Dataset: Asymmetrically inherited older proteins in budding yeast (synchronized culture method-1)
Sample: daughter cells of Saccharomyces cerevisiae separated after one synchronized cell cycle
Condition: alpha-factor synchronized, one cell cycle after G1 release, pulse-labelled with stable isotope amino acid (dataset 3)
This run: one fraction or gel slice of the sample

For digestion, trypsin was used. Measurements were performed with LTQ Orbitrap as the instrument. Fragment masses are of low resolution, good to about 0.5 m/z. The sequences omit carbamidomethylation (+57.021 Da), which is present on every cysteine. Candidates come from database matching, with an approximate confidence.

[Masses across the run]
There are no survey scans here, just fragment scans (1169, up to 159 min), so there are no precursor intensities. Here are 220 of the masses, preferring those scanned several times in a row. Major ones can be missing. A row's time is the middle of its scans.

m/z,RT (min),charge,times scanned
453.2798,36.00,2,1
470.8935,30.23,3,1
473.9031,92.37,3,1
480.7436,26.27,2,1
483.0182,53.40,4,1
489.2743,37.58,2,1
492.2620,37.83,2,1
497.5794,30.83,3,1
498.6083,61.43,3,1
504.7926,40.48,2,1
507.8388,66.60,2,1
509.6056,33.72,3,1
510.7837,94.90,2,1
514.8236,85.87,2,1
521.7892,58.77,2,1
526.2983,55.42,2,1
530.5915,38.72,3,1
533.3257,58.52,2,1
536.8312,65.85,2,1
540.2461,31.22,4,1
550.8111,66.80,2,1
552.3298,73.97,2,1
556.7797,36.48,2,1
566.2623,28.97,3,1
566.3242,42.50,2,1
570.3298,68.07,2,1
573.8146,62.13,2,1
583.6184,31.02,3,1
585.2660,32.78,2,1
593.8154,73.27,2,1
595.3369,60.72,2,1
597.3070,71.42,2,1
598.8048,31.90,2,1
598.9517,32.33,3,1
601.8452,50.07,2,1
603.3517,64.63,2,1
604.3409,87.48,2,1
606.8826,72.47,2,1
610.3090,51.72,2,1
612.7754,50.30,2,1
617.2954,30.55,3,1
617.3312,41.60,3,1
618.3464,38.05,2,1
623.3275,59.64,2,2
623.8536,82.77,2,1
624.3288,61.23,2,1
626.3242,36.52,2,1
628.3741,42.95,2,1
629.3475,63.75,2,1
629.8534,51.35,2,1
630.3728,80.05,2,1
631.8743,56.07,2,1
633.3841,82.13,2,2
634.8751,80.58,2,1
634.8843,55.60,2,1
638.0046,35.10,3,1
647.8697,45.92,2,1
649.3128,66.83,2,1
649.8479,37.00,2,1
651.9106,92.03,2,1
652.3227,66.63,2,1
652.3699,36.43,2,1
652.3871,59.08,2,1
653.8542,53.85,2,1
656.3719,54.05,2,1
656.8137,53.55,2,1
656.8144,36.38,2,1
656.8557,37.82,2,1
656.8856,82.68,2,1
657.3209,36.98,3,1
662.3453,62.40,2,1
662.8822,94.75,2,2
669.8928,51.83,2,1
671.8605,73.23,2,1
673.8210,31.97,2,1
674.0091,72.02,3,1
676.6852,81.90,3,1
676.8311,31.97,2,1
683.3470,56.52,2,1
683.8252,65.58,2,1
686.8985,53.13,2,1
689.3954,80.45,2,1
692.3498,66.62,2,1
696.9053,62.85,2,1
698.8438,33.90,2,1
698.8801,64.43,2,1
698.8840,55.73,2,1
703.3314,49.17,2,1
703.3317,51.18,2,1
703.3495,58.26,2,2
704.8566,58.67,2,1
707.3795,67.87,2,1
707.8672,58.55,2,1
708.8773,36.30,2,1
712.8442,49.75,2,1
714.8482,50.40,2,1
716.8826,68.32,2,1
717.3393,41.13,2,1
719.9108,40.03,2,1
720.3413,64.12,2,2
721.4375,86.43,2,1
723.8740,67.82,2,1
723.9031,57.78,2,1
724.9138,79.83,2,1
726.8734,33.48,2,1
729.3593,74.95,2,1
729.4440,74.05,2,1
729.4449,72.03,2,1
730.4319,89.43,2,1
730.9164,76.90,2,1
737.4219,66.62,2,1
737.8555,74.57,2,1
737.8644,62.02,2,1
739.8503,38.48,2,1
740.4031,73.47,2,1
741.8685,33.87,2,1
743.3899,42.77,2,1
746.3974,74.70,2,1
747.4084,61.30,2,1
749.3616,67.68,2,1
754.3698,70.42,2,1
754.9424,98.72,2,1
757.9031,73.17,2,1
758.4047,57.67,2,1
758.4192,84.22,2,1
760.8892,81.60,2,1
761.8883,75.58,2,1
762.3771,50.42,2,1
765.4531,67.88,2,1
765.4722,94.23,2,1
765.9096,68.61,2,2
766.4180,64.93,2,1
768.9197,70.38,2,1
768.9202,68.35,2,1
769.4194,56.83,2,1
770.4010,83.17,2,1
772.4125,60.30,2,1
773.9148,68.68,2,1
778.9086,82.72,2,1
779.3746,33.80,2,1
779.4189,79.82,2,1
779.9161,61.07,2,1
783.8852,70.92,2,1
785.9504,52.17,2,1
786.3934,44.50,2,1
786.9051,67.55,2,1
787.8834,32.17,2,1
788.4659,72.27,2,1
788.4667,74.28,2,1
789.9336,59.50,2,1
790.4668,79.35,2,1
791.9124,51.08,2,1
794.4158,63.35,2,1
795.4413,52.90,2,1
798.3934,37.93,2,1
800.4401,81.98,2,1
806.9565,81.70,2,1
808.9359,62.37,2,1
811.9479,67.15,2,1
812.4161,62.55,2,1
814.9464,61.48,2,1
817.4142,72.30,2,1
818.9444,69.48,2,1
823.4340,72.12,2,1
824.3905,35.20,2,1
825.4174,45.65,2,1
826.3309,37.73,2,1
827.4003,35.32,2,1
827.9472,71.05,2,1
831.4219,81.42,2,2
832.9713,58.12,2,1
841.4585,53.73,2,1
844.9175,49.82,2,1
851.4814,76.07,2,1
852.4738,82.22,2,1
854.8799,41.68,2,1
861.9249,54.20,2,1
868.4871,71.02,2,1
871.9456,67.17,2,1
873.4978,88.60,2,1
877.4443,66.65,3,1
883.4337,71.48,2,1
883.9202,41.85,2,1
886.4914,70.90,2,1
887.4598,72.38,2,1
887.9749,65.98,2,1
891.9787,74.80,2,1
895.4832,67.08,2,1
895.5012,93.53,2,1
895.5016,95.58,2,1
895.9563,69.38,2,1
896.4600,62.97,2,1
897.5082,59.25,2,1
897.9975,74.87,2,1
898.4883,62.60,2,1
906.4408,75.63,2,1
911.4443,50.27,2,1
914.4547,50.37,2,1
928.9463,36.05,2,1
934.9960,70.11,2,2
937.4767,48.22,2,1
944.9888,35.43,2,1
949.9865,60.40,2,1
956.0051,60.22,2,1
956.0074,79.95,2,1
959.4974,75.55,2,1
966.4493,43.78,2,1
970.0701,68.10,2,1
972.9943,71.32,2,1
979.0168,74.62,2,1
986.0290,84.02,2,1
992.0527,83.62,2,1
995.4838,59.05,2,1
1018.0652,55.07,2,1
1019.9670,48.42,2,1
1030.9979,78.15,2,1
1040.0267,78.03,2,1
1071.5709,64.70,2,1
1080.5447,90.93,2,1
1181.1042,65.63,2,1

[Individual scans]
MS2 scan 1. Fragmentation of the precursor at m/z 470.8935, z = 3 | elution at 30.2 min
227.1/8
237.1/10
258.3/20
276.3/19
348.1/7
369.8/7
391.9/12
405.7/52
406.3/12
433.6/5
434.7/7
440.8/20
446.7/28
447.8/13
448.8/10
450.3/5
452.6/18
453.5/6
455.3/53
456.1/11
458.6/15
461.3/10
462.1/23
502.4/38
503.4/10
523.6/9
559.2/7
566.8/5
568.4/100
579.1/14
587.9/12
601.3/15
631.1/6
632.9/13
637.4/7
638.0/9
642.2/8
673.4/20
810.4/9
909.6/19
Fragment annotation:
ion	m/z
b2	237.1
y2-H2O	258.3
y2	276.3
b3-H2O	348.1
y6^2	369.8
b7^2	405.7
b8^2	455.3
y4	502.4
y4 iso1	503.4
y9^2	523.6
b10^2	568.4
y10-H2O^2	579.1
y10^2	587.9
y5	601.3
b11^2	632.9
y11^2	637.4
b6	673.4
b7	810.4
b8	909.6
Sequence: HVESGYHVPEEK
Reliability: 99%

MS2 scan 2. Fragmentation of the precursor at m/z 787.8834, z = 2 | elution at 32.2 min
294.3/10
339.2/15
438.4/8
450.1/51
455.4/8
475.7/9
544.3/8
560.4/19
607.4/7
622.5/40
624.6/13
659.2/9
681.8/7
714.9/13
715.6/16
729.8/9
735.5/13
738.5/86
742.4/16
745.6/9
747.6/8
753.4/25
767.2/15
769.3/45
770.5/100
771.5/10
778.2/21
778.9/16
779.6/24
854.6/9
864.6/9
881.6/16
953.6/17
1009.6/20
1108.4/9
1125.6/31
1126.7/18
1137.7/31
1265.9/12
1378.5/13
Fragment annotation:
ion	m/z
b4	438.4
y4	450.1
y10-H2O^2	560.4
y6	622.5
y7-H2O	735.5
y13^2	738.5
y7	753.4
y8-NH3	864.6
y8	881.6
b8	953.6
y9	1009.6
b10	1125.6
b10 iso1	1126.7
y10	1137.7
y11	1265.9
y12	1378.5
Sequence: VPIQQQQMGDTSSR
Reliability: 99%

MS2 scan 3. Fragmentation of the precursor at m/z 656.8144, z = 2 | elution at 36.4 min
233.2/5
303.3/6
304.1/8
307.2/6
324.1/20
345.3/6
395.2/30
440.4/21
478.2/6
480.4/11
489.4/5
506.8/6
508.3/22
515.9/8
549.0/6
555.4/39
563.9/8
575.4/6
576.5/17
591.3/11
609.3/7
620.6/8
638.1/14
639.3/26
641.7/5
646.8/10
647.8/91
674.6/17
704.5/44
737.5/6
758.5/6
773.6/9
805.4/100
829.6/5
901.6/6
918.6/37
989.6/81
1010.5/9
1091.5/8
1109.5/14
Fragment annotation:
ion	m/z
b2	324.1
b3	395.2
a4	480.4
y5	489.4
b4	508.3
y12^2	575.4
y6	576.5
b5-H2O	591.3
b5	609.3
prec-H2O^2	647.8
y8	704.5
b7	737.5
y9	805.4
y10-NH3	901.6
y10	918.6
y11	989.6
b11-H2O	1091.5
b11	1109.5
Sequence: YCAITGASDGIGK
Reliability: 99%

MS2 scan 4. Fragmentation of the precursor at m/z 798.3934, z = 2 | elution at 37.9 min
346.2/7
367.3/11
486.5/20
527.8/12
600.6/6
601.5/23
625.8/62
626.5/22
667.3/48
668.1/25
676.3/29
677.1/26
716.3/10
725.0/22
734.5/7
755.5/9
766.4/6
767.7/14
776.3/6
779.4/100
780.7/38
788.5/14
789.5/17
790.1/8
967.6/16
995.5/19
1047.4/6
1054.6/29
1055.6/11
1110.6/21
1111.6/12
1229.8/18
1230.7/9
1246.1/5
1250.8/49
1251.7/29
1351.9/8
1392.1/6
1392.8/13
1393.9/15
Fragment annotation:
ion	m/z
b3	346.2
y4	486.5
y9^2	527.8
y5	601.5
y11^2	625.8
y13^2	725.0
b7	766.4
prec-H2O^2	789.5
y8	967.6
b9	995.5
y9	1054.6
y9 iso1	1055.6
b10	1110.6
b10 iso1	1111.6
y11	1250.8
y11 iso1	1251.7
y12	1351.9
Sequence: FPTPVSHNDDLYGK(+6.02)
Reliability: 99%

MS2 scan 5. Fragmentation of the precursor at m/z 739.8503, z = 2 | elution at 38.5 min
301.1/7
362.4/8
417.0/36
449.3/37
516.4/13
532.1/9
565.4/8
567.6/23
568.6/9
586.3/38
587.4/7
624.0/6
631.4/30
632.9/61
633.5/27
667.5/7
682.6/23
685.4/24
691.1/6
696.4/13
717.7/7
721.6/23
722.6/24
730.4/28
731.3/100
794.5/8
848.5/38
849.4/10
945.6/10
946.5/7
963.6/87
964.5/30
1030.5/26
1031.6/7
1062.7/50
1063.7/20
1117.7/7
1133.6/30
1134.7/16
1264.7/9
Fragment annotation:
ion	m/z
y3	362.4
y4	449.3
b5	516.4
y9^2	532.1
y10^2	567.6
y5	586.3
y5 iso1	587.4
y11-H2O^2	624.0
b6	631.4
y11^2	632.9
y6-H2O	667.5
y12^2	682.6
y6	685.4
prec-H2O^2	731.3
b7	794.5
y7	848.5
y7 iso1	849.4
y8-H2O	945.6
y8	963.6
y8 iso1	964.5
b9	1030.5
b9 iso1	1031.6
y9	1062.7
y9 iso1	1063.7
b10	1117.7
y10	1133.6
y10 iso1	1134.7
y11	1264.7
Sequence: DVMAVDYVHSNTK
Reliability: 99%

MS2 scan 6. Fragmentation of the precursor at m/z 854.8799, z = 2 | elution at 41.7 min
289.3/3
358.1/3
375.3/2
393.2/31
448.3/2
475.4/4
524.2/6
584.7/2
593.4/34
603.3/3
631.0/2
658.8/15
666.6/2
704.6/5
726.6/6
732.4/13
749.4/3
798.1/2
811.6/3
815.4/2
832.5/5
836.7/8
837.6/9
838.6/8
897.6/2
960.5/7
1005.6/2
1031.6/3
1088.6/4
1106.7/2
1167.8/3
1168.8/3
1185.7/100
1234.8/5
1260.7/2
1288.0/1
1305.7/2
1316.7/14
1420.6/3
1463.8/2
Fragment annotation:
ion	m/z
y2	289.3
b3-H2O	375.3
b3	393.2
y4	475.4
b4	524.2
y11^2 or a5	593.4
y12^2	658.8
y6	704.6
b7-NH3 or y13^2	732.4
b7	749.4
y14^2	798.1
y7	832.5
y8	960.5
b9	1005.6
y9	1031.6
b10	1106.7
y11-H2O	1167.8
y11-NH3	1168.8
y11	1185.7
b11	1234.8
b12	1305.7
y12	1316.7
b13	1420.6
y13	1463.8
Sequence: NMFMPGAQQTQADNR
Reliability: 99%

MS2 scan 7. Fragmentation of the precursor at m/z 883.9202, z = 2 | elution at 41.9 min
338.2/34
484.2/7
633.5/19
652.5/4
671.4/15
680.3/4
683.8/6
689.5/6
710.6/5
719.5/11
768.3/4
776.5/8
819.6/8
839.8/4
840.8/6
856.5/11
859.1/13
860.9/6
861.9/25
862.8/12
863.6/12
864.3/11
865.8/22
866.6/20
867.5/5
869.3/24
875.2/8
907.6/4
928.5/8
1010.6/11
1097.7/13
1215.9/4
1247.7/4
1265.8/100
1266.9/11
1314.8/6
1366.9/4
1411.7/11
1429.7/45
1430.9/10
Fragment annotation:
ion	m/z
y2	338.2
b5-H2O	484.2
y11^2	633.5
b7-H2O	652.5
y5-H2O	671.4
y12^2	683.8
y5	689.5
y13-H2O^2	710.6
y13^2	719.5
y6	776.5
prec-H2O^2	875.2
y8	1010.6
y9	1097.7
b12	1215.9
y11-H2O	1247.7
y11	1265.8
y11 iso1	1266.9
b13	1314.8
y12	1366.9
b14-H2O	1411.7
b14	1429.7
b14 iso1	1430.9
Sequence: ITDATPASFSSHVDYR
Reliability: 99%

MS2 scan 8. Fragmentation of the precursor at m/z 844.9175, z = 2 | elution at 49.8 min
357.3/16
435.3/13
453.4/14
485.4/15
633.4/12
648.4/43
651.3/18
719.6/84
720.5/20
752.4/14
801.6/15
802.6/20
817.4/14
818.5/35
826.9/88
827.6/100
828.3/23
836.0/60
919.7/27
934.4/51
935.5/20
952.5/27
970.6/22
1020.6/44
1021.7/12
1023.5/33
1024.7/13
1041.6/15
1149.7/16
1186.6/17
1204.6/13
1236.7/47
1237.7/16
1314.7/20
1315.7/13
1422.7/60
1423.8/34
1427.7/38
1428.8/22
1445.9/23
Fragment annotation:
ion	m/z
y3	357.3
b3-H2O	435.3
b3	453.4
y4	485.4
y5	648.4
b5-H2O	651.3
y6	719.6
y6 iso1	720.5
b6-H2O	752.4
y7-NH3	801.6
y7	818.5
prec-H2O^2	836.0
y8	919.7
b8-H2O	952.5
b8	970.6
y9	1020.6
y9 iso1	1021.7
b9-H2O	1023.5
b9-H2O iso1	1024.7
b9	1041.6
y10	1149.7
b10-H2O	1186.6
b10	1204.6
y11	1236.7
y11 iso1	1237.7
b11-H2O	1314.7
y12	1422.7
y12 iso1	1423.8
b12-H2O	1427.7
b12-H2O iso1	1428.8
b12	1445.9
Sequence: EHWSETTVAYQLPK
Reliability: 99%

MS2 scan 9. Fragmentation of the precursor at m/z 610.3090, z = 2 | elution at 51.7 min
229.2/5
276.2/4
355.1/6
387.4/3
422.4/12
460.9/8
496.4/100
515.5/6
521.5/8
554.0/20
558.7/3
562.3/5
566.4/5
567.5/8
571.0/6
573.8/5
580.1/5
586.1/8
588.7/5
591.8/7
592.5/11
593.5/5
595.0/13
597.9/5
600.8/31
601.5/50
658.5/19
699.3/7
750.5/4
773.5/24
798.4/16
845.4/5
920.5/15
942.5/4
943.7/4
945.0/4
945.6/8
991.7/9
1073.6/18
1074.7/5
Fragment annotation:
ion	m/z
b2	229.2
y6^2	387.4
y3	422.4
y7^2	460.9
y8^2	496.4
y4	521.5
y9^2	554.0
b5	562.3
prec-H2O^2	601.5
y5	658.5
b6	699.3
y6	773.5
b7	798.4
y7	920.5
b8	945.6
y8	991.7
b9	1073.6
b9 iso1	1074.7
Sequence: LDAFDHVFQK
Reliability: 99%

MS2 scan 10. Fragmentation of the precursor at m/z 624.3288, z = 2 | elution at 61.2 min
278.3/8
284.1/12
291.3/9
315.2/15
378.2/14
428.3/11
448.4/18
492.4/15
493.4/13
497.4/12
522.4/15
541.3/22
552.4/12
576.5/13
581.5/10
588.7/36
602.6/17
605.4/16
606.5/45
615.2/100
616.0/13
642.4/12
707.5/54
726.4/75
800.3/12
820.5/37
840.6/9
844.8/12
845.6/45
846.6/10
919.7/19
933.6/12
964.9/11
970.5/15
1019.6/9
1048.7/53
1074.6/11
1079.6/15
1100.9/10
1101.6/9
Fragment annotation:
ion	m/z
y2	278.3
b3	315.2
b4	428.3
y4	448.4
b5	541.3
y5	576.5
y10^2	588.7
prec-H2O^2	615.2
y6	707.5
b7	800.3
y7	820.5
b8-NH3	840.6
y8	933.6
b9	970.5
y9	1048.7
b10	1101.6
Sequence: AQDLIMQGIMK
Reliability: 99%

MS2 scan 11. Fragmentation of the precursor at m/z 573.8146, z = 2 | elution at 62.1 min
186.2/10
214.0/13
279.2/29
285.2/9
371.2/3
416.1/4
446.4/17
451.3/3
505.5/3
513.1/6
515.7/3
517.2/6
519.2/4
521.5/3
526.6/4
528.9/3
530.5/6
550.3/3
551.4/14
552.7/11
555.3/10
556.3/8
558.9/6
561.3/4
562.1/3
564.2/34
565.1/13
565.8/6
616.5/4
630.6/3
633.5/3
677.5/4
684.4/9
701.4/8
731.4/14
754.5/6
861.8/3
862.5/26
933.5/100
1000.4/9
Fragment annotation:
ion	m/z
a2	186.2
b2	214.0
b3	285.2
b4	416.1
y4	446.4
b5-H2O	513.1
y6	616.5
b7-NH3	684.4
b7	701.4
y7	731.4
y8	862.5
y9	933.5
b10	1000.4
Sequence: NVAMDVASIVK
Reliability: 99%

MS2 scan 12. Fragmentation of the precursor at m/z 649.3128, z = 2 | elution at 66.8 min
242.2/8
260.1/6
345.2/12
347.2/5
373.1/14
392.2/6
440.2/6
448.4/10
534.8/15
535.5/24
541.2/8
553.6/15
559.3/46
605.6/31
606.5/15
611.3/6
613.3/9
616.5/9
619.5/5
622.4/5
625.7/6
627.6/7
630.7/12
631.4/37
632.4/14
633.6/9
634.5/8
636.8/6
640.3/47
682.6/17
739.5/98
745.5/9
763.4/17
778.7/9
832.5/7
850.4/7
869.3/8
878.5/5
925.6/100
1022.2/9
Fragment annotation:
ion	m/z
b3-H2O	242.2
b3	260.1
a4	345.2
y3	347.2
b4	373.1
y4	448.4
y5	535.5
b5-H2O	541.2
b5	559.3
b6	616.5
prec-H2O^2	640.3
y6	682.6
y7	739.5
b7-H2O	745.5
b7	763.4
b8-H2O	832.5
b8	850.4
y8	925.6
Sequence: DSGLWGFSTATR
Reliability: 99%

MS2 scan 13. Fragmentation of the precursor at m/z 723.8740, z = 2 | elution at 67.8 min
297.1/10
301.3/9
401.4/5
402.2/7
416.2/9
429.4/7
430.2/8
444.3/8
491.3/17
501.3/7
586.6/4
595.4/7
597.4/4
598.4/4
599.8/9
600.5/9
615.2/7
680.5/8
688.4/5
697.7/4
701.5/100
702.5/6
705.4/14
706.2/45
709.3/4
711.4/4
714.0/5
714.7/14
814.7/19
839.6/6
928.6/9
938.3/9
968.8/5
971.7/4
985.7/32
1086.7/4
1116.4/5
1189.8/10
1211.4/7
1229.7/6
Fragment annotation:
ion	m/z
b3-H2O	297.1
b4-H2O	444.3
y4 or a5	491.3
b5-H2O	501.3
y11^2	595.4
b6-H2O	615.2
y6	701.5
y6 iso1	702.5
prec-H2O^2	714.7
y7	814.7
y8	928.6
y9-NH3	968.8
y9	985.7
b10	1116.4
y11	1189.8
b11	1229.7
Sequence: EQGFGNLPICIAK
Reliability: 99%

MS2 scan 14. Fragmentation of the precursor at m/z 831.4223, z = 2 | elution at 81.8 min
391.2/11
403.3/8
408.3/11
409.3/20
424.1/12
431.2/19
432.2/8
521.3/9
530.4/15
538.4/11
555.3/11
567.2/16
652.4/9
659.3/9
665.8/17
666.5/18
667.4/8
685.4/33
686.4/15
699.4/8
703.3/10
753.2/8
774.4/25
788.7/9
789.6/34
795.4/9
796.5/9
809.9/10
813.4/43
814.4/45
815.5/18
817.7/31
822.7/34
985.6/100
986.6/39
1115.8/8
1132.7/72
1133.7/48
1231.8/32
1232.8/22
Fragment annotation:
ion	m/z
a4	403.3
b4	431.2
b5	530.4
y5	652.4
b6-H2O	659.3
b7	774.4
y6	789.6
prec-H2O^2	822.7
y8	985.6
y8 iso1	986.6
y9	1132.7
y9 iso1	1133.7
y10	1231.8
y10 iso1	1232.8
Sequence: DTDVVFPVHFLMNK
Reliability: 99%

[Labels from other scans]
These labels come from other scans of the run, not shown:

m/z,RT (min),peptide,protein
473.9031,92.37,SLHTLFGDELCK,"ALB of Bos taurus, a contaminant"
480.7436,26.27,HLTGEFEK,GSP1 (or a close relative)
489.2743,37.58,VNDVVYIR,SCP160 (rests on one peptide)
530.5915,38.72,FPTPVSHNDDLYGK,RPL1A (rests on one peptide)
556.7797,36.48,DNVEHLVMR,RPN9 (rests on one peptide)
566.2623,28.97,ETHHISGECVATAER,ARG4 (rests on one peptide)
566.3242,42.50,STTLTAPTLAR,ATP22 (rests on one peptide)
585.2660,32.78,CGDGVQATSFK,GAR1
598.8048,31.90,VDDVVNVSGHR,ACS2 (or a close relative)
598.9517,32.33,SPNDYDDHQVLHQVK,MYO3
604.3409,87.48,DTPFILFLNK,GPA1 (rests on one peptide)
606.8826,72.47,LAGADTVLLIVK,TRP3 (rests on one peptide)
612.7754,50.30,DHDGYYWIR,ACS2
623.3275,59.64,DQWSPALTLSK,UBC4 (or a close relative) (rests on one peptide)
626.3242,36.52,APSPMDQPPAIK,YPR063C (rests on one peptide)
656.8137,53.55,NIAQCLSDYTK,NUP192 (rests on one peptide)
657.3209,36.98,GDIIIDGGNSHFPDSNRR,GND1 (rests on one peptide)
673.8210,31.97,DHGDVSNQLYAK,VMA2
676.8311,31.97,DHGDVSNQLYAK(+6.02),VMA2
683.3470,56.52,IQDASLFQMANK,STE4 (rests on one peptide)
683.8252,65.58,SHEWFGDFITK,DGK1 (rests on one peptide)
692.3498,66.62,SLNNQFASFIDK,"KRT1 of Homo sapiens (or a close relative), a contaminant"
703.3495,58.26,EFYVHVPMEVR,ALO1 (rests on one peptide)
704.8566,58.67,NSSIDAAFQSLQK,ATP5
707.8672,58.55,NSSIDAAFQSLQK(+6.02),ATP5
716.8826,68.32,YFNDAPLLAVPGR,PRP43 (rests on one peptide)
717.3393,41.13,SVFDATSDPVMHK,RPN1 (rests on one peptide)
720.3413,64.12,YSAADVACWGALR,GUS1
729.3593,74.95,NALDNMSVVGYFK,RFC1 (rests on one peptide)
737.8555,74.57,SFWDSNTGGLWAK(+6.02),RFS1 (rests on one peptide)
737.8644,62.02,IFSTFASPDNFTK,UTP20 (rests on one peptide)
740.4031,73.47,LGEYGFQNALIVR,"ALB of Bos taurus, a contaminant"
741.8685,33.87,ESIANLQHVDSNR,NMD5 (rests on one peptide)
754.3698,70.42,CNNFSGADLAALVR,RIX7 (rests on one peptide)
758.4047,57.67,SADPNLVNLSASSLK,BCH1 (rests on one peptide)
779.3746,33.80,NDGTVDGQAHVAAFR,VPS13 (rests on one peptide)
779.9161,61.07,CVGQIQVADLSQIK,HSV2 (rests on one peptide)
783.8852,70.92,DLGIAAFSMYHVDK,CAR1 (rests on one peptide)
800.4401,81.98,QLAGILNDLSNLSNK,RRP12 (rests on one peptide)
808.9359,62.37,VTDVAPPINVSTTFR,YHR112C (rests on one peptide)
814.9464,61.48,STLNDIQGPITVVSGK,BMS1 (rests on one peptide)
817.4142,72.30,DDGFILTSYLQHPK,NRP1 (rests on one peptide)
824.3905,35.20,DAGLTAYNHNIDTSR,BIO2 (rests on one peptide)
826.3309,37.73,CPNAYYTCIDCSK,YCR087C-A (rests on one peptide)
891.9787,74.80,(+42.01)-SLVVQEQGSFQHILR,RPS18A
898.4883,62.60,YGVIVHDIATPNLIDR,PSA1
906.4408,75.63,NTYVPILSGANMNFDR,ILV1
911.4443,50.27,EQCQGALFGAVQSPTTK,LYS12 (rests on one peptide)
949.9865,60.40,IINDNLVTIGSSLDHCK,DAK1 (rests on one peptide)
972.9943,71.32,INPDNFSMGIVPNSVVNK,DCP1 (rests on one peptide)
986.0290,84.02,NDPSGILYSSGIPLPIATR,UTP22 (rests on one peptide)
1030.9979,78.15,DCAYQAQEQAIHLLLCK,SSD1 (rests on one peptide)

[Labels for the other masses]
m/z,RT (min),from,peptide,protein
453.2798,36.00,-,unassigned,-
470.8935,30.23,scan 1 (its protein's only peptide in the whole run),HVESGYHVPEEK,GIP3 (rests on one peptide)
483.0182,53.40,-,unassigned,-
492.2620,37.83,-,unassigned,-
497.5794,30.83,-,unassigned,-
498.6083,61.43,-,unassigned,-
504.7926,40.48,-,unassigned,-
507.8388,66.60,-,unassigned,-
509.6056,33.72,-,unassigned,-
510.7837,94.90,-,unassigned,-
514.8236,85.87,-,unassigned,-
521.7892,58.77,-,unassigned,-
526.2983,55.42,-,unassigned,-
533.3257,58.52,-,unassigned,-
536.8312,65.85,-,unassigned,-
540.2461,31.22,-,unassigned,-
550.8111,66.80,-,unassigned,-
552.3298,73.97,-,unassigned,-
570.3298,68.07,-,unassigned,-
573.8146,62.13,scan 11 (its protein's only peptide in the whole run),NVAMDVASIVK,RSC8 (rests on one peptide)
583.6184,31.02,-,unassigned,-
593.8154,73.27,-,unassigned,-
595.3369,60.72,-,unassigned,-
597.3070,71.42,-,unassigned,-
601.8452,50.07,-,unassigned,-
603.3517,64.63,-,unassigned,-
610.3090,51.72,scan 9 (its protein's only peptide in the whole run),LDAFDHVFQK,GRE2 (rests on one peptide)
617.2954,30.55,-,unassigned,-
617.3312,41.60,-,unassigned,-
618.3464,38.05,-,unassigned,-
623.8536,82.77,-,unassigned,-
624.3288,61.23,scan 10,AQDLIMQGIMK,NPT1
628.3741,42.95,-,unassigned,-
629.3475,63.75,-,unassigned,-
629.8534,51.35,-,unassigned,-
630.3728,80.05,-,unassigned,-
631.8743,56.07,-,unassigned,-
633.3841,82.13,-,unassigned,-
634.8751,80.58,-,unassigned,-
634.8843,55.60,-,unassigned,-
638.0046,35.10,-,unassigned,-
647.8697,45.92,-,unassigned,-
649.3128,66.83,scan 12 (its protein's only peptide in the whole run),DSGLWGFSTATR,COR1 (rests on one peptide)
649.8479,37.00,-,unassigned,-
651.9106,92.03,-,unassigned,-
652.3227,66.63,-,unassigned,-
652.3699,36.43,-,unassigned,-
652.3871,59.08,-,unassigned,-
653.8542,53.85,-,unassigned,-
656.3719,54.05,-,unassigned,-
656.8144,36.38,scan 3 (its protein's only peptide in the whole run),YCAITGASDGIGK,IFA38 (rests on one peptide)
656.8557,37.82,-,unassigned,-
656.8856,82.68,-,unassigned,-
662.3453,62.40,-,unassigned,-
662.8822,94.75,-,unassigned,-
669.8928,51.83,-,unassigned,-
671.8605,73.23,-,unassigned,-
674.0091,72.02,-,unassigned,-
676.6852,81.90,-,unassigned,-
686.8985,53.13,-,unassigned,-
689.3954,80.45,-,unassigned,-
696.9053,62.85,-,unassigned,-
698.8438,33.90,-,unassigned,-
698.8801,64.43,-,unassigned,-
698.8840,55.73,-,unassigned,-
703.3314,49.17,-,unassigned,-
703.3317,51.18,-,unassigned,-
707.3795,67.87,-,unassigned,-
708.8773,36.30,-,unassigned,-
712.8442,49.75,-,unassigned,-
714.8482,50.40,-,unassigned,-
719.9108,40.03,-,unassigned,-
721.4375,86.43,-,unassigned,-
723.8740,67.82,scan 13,EQGFGNLPICIAK,ADE3
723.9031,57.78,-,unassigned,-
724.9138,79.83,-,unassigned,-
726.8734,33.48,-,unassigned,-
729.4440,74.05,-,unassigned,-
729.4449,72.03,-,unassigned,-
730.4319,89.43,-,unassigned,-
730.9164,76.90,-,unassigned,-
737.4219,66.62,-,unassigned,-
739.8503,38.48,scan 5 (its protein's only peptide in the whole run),DVMAVDYVHSNTK,YGR117C (rests on one peptide)
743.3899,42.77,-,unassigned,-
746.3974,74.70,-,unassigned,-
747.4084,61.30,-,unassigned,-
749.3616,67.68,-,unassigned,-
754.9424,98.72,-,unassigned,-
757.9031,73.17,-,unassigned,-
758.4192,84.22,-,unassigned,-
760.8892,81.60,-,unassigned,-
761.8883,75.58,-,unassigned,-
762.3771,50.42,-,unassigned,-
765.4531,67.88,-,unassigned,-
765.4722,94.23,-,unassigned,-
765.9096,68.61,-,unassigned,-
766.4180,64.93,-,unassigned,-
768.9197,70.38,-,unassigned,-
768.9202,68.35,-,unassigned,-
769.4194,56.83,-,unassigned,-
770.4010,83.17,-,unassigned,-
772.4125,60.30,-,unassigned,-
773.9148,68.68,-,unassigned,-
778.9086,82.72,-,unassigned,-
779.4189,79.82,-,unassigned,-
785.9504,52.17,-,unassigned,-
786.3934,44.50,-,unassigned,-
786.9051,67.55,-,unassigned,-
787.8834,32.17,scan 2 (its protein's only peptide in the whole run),VPIQQQQMGDTSSR,MOT2 (rests on one peptide)
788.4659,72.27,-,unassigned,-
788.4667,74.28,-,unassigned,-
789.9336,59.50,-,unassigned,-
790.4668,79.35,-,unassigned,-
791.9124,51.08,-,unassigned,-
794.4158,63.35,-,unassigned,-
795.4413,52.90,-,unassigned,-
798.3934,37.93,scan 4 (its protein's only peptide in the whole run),FPTPVSHNDDLYGK(+6.02),RPL1A (rests on one peptide)
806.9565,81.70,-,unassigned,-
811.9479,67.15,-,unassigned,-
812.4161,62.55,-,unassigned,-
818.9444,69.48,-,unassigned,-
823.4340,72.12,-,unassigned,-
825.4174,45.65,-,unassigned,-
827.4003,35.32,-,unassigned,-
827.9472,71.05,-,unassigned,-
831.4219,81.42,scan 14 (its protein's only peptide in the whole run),DTDVVFPVHFLMNK,NUP157 (rests on one peptide)
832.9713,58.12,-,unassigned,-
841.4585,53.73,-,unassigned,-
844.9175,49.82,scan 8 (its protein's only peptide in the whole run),EHWSETTVAYQLPK,GPD2 (rests on one peptide)
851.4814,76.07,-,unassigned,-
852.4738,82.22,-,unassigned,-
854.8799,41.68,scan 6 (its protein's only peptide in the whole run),NMFMPGAQQTQADNR,ENV10 (rests on one peptide)
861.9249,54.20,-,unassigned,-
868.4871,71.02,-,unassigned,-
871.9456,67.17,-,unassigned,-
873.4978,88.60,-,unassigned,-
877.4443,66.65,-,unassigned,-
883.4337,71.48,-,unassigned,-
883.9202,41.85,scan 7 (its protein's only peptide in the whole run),ITDATPASFSSHVDYR,PHO8 (rests on one peptide)
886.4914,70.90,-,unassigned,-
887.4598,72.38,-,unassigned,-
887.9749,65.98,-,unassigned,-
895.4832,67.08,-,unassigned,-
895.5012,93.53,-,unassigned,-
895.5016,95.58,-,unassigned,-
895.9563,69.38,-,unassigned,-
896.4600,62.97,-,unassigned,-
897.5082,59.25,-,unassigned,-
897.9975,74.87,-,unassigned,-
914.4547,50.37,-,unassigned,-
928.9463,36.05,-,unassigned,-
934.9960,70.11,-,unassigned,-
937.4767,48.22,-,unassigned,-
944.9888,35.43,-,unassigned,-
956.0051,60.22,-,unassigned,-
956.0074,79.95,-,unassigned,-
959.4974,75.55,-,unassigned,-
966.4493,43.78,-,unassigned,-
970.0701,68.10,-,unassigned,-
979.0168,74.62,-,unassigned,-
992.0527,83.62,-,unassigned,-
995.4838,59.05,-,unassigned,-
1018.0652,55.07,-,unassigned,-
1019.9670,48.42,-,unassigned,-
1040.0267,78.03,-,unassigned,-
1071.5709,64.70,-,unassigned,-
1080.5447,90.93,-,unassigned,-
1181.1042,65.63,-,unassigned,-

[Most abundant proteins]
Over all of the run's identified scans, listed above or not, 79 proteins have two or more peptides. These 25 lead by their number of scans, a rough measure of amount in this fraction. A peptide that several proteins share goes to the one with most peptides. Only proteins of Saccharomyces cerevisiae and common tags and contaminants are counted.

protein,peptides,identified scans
"Alcohol dehydrogenase 1 (ADH1, P00330)",2,45
"Pyruvate decarboxylase isozyme 1 (PDC1, P06169)",4,43
"Heat shock protein SSA1 (SSA1, P10591)",4,30
"Phosphoglycerate kinase (PGK1, P00560)",3,29
"Elongation factor 2 (EFT1, P32324)",5,10
"Fatty acid synthase subunit alpha (FAS2, P19097)",6,8
"Phosphoglycerate mutase 1 (GPM1, P00950)",2,7
"Large ribosomal subunit protein uL14A (RPL23A, P0CX41)",2,6
"Phosphoribosylformylglycinamidine synthase (ADE6, P38972)",4,5
"Ribosome-associated molecular chaperone SSB2 (SSB2, P40150) (or a close relative)",3,5
"Acetyl-coenzyme A synthetase 2 (ACS2, P52910)",4,4
"Cell wall mannoprotein HSP150 (HSP150, P32478)",4,4
"ATP-dependent molecular chaperone HSC82 (HSC82, P15108) (or a close relative)",4,4
"Hexokinase-2 (HXK2, P04807)",4,4
"Adenosylhomocysteinase (SAH1, P39954)",4,4
"Magnesium-activated aldehyde dehydrogenase, cytosolic (ALD6, P54115)",4,4
"Ketol-acid reductoisomerase, mitochondrial (ILV5, P06168)",3,4
"Glyceraldehyde-3-phosphate dehydrogenase 3 (TDH3, P00359)",2,4
"Glutamate--tRNA ligase, cytoplasmic (GUS1, P46655)",2,4
"Protein disulfide-isomerase (PDI1, P17967)",3,3
"Phosphatidylinositol-3-phosphatase SAC1 (SAC1, P32368)",3,3
"S-adenosylmethionine synthase 2 (SAM2, P19358)",3,3
"ATP-dependent 6-phosphofructokinase subunit beta (PFK2, P16862)",3,3
"Phosphomannomutase (SEC53, P07283)",3,3
"Glucose-6-phosphate 1-dehydrogenase (ZWF1, P11412)",3,3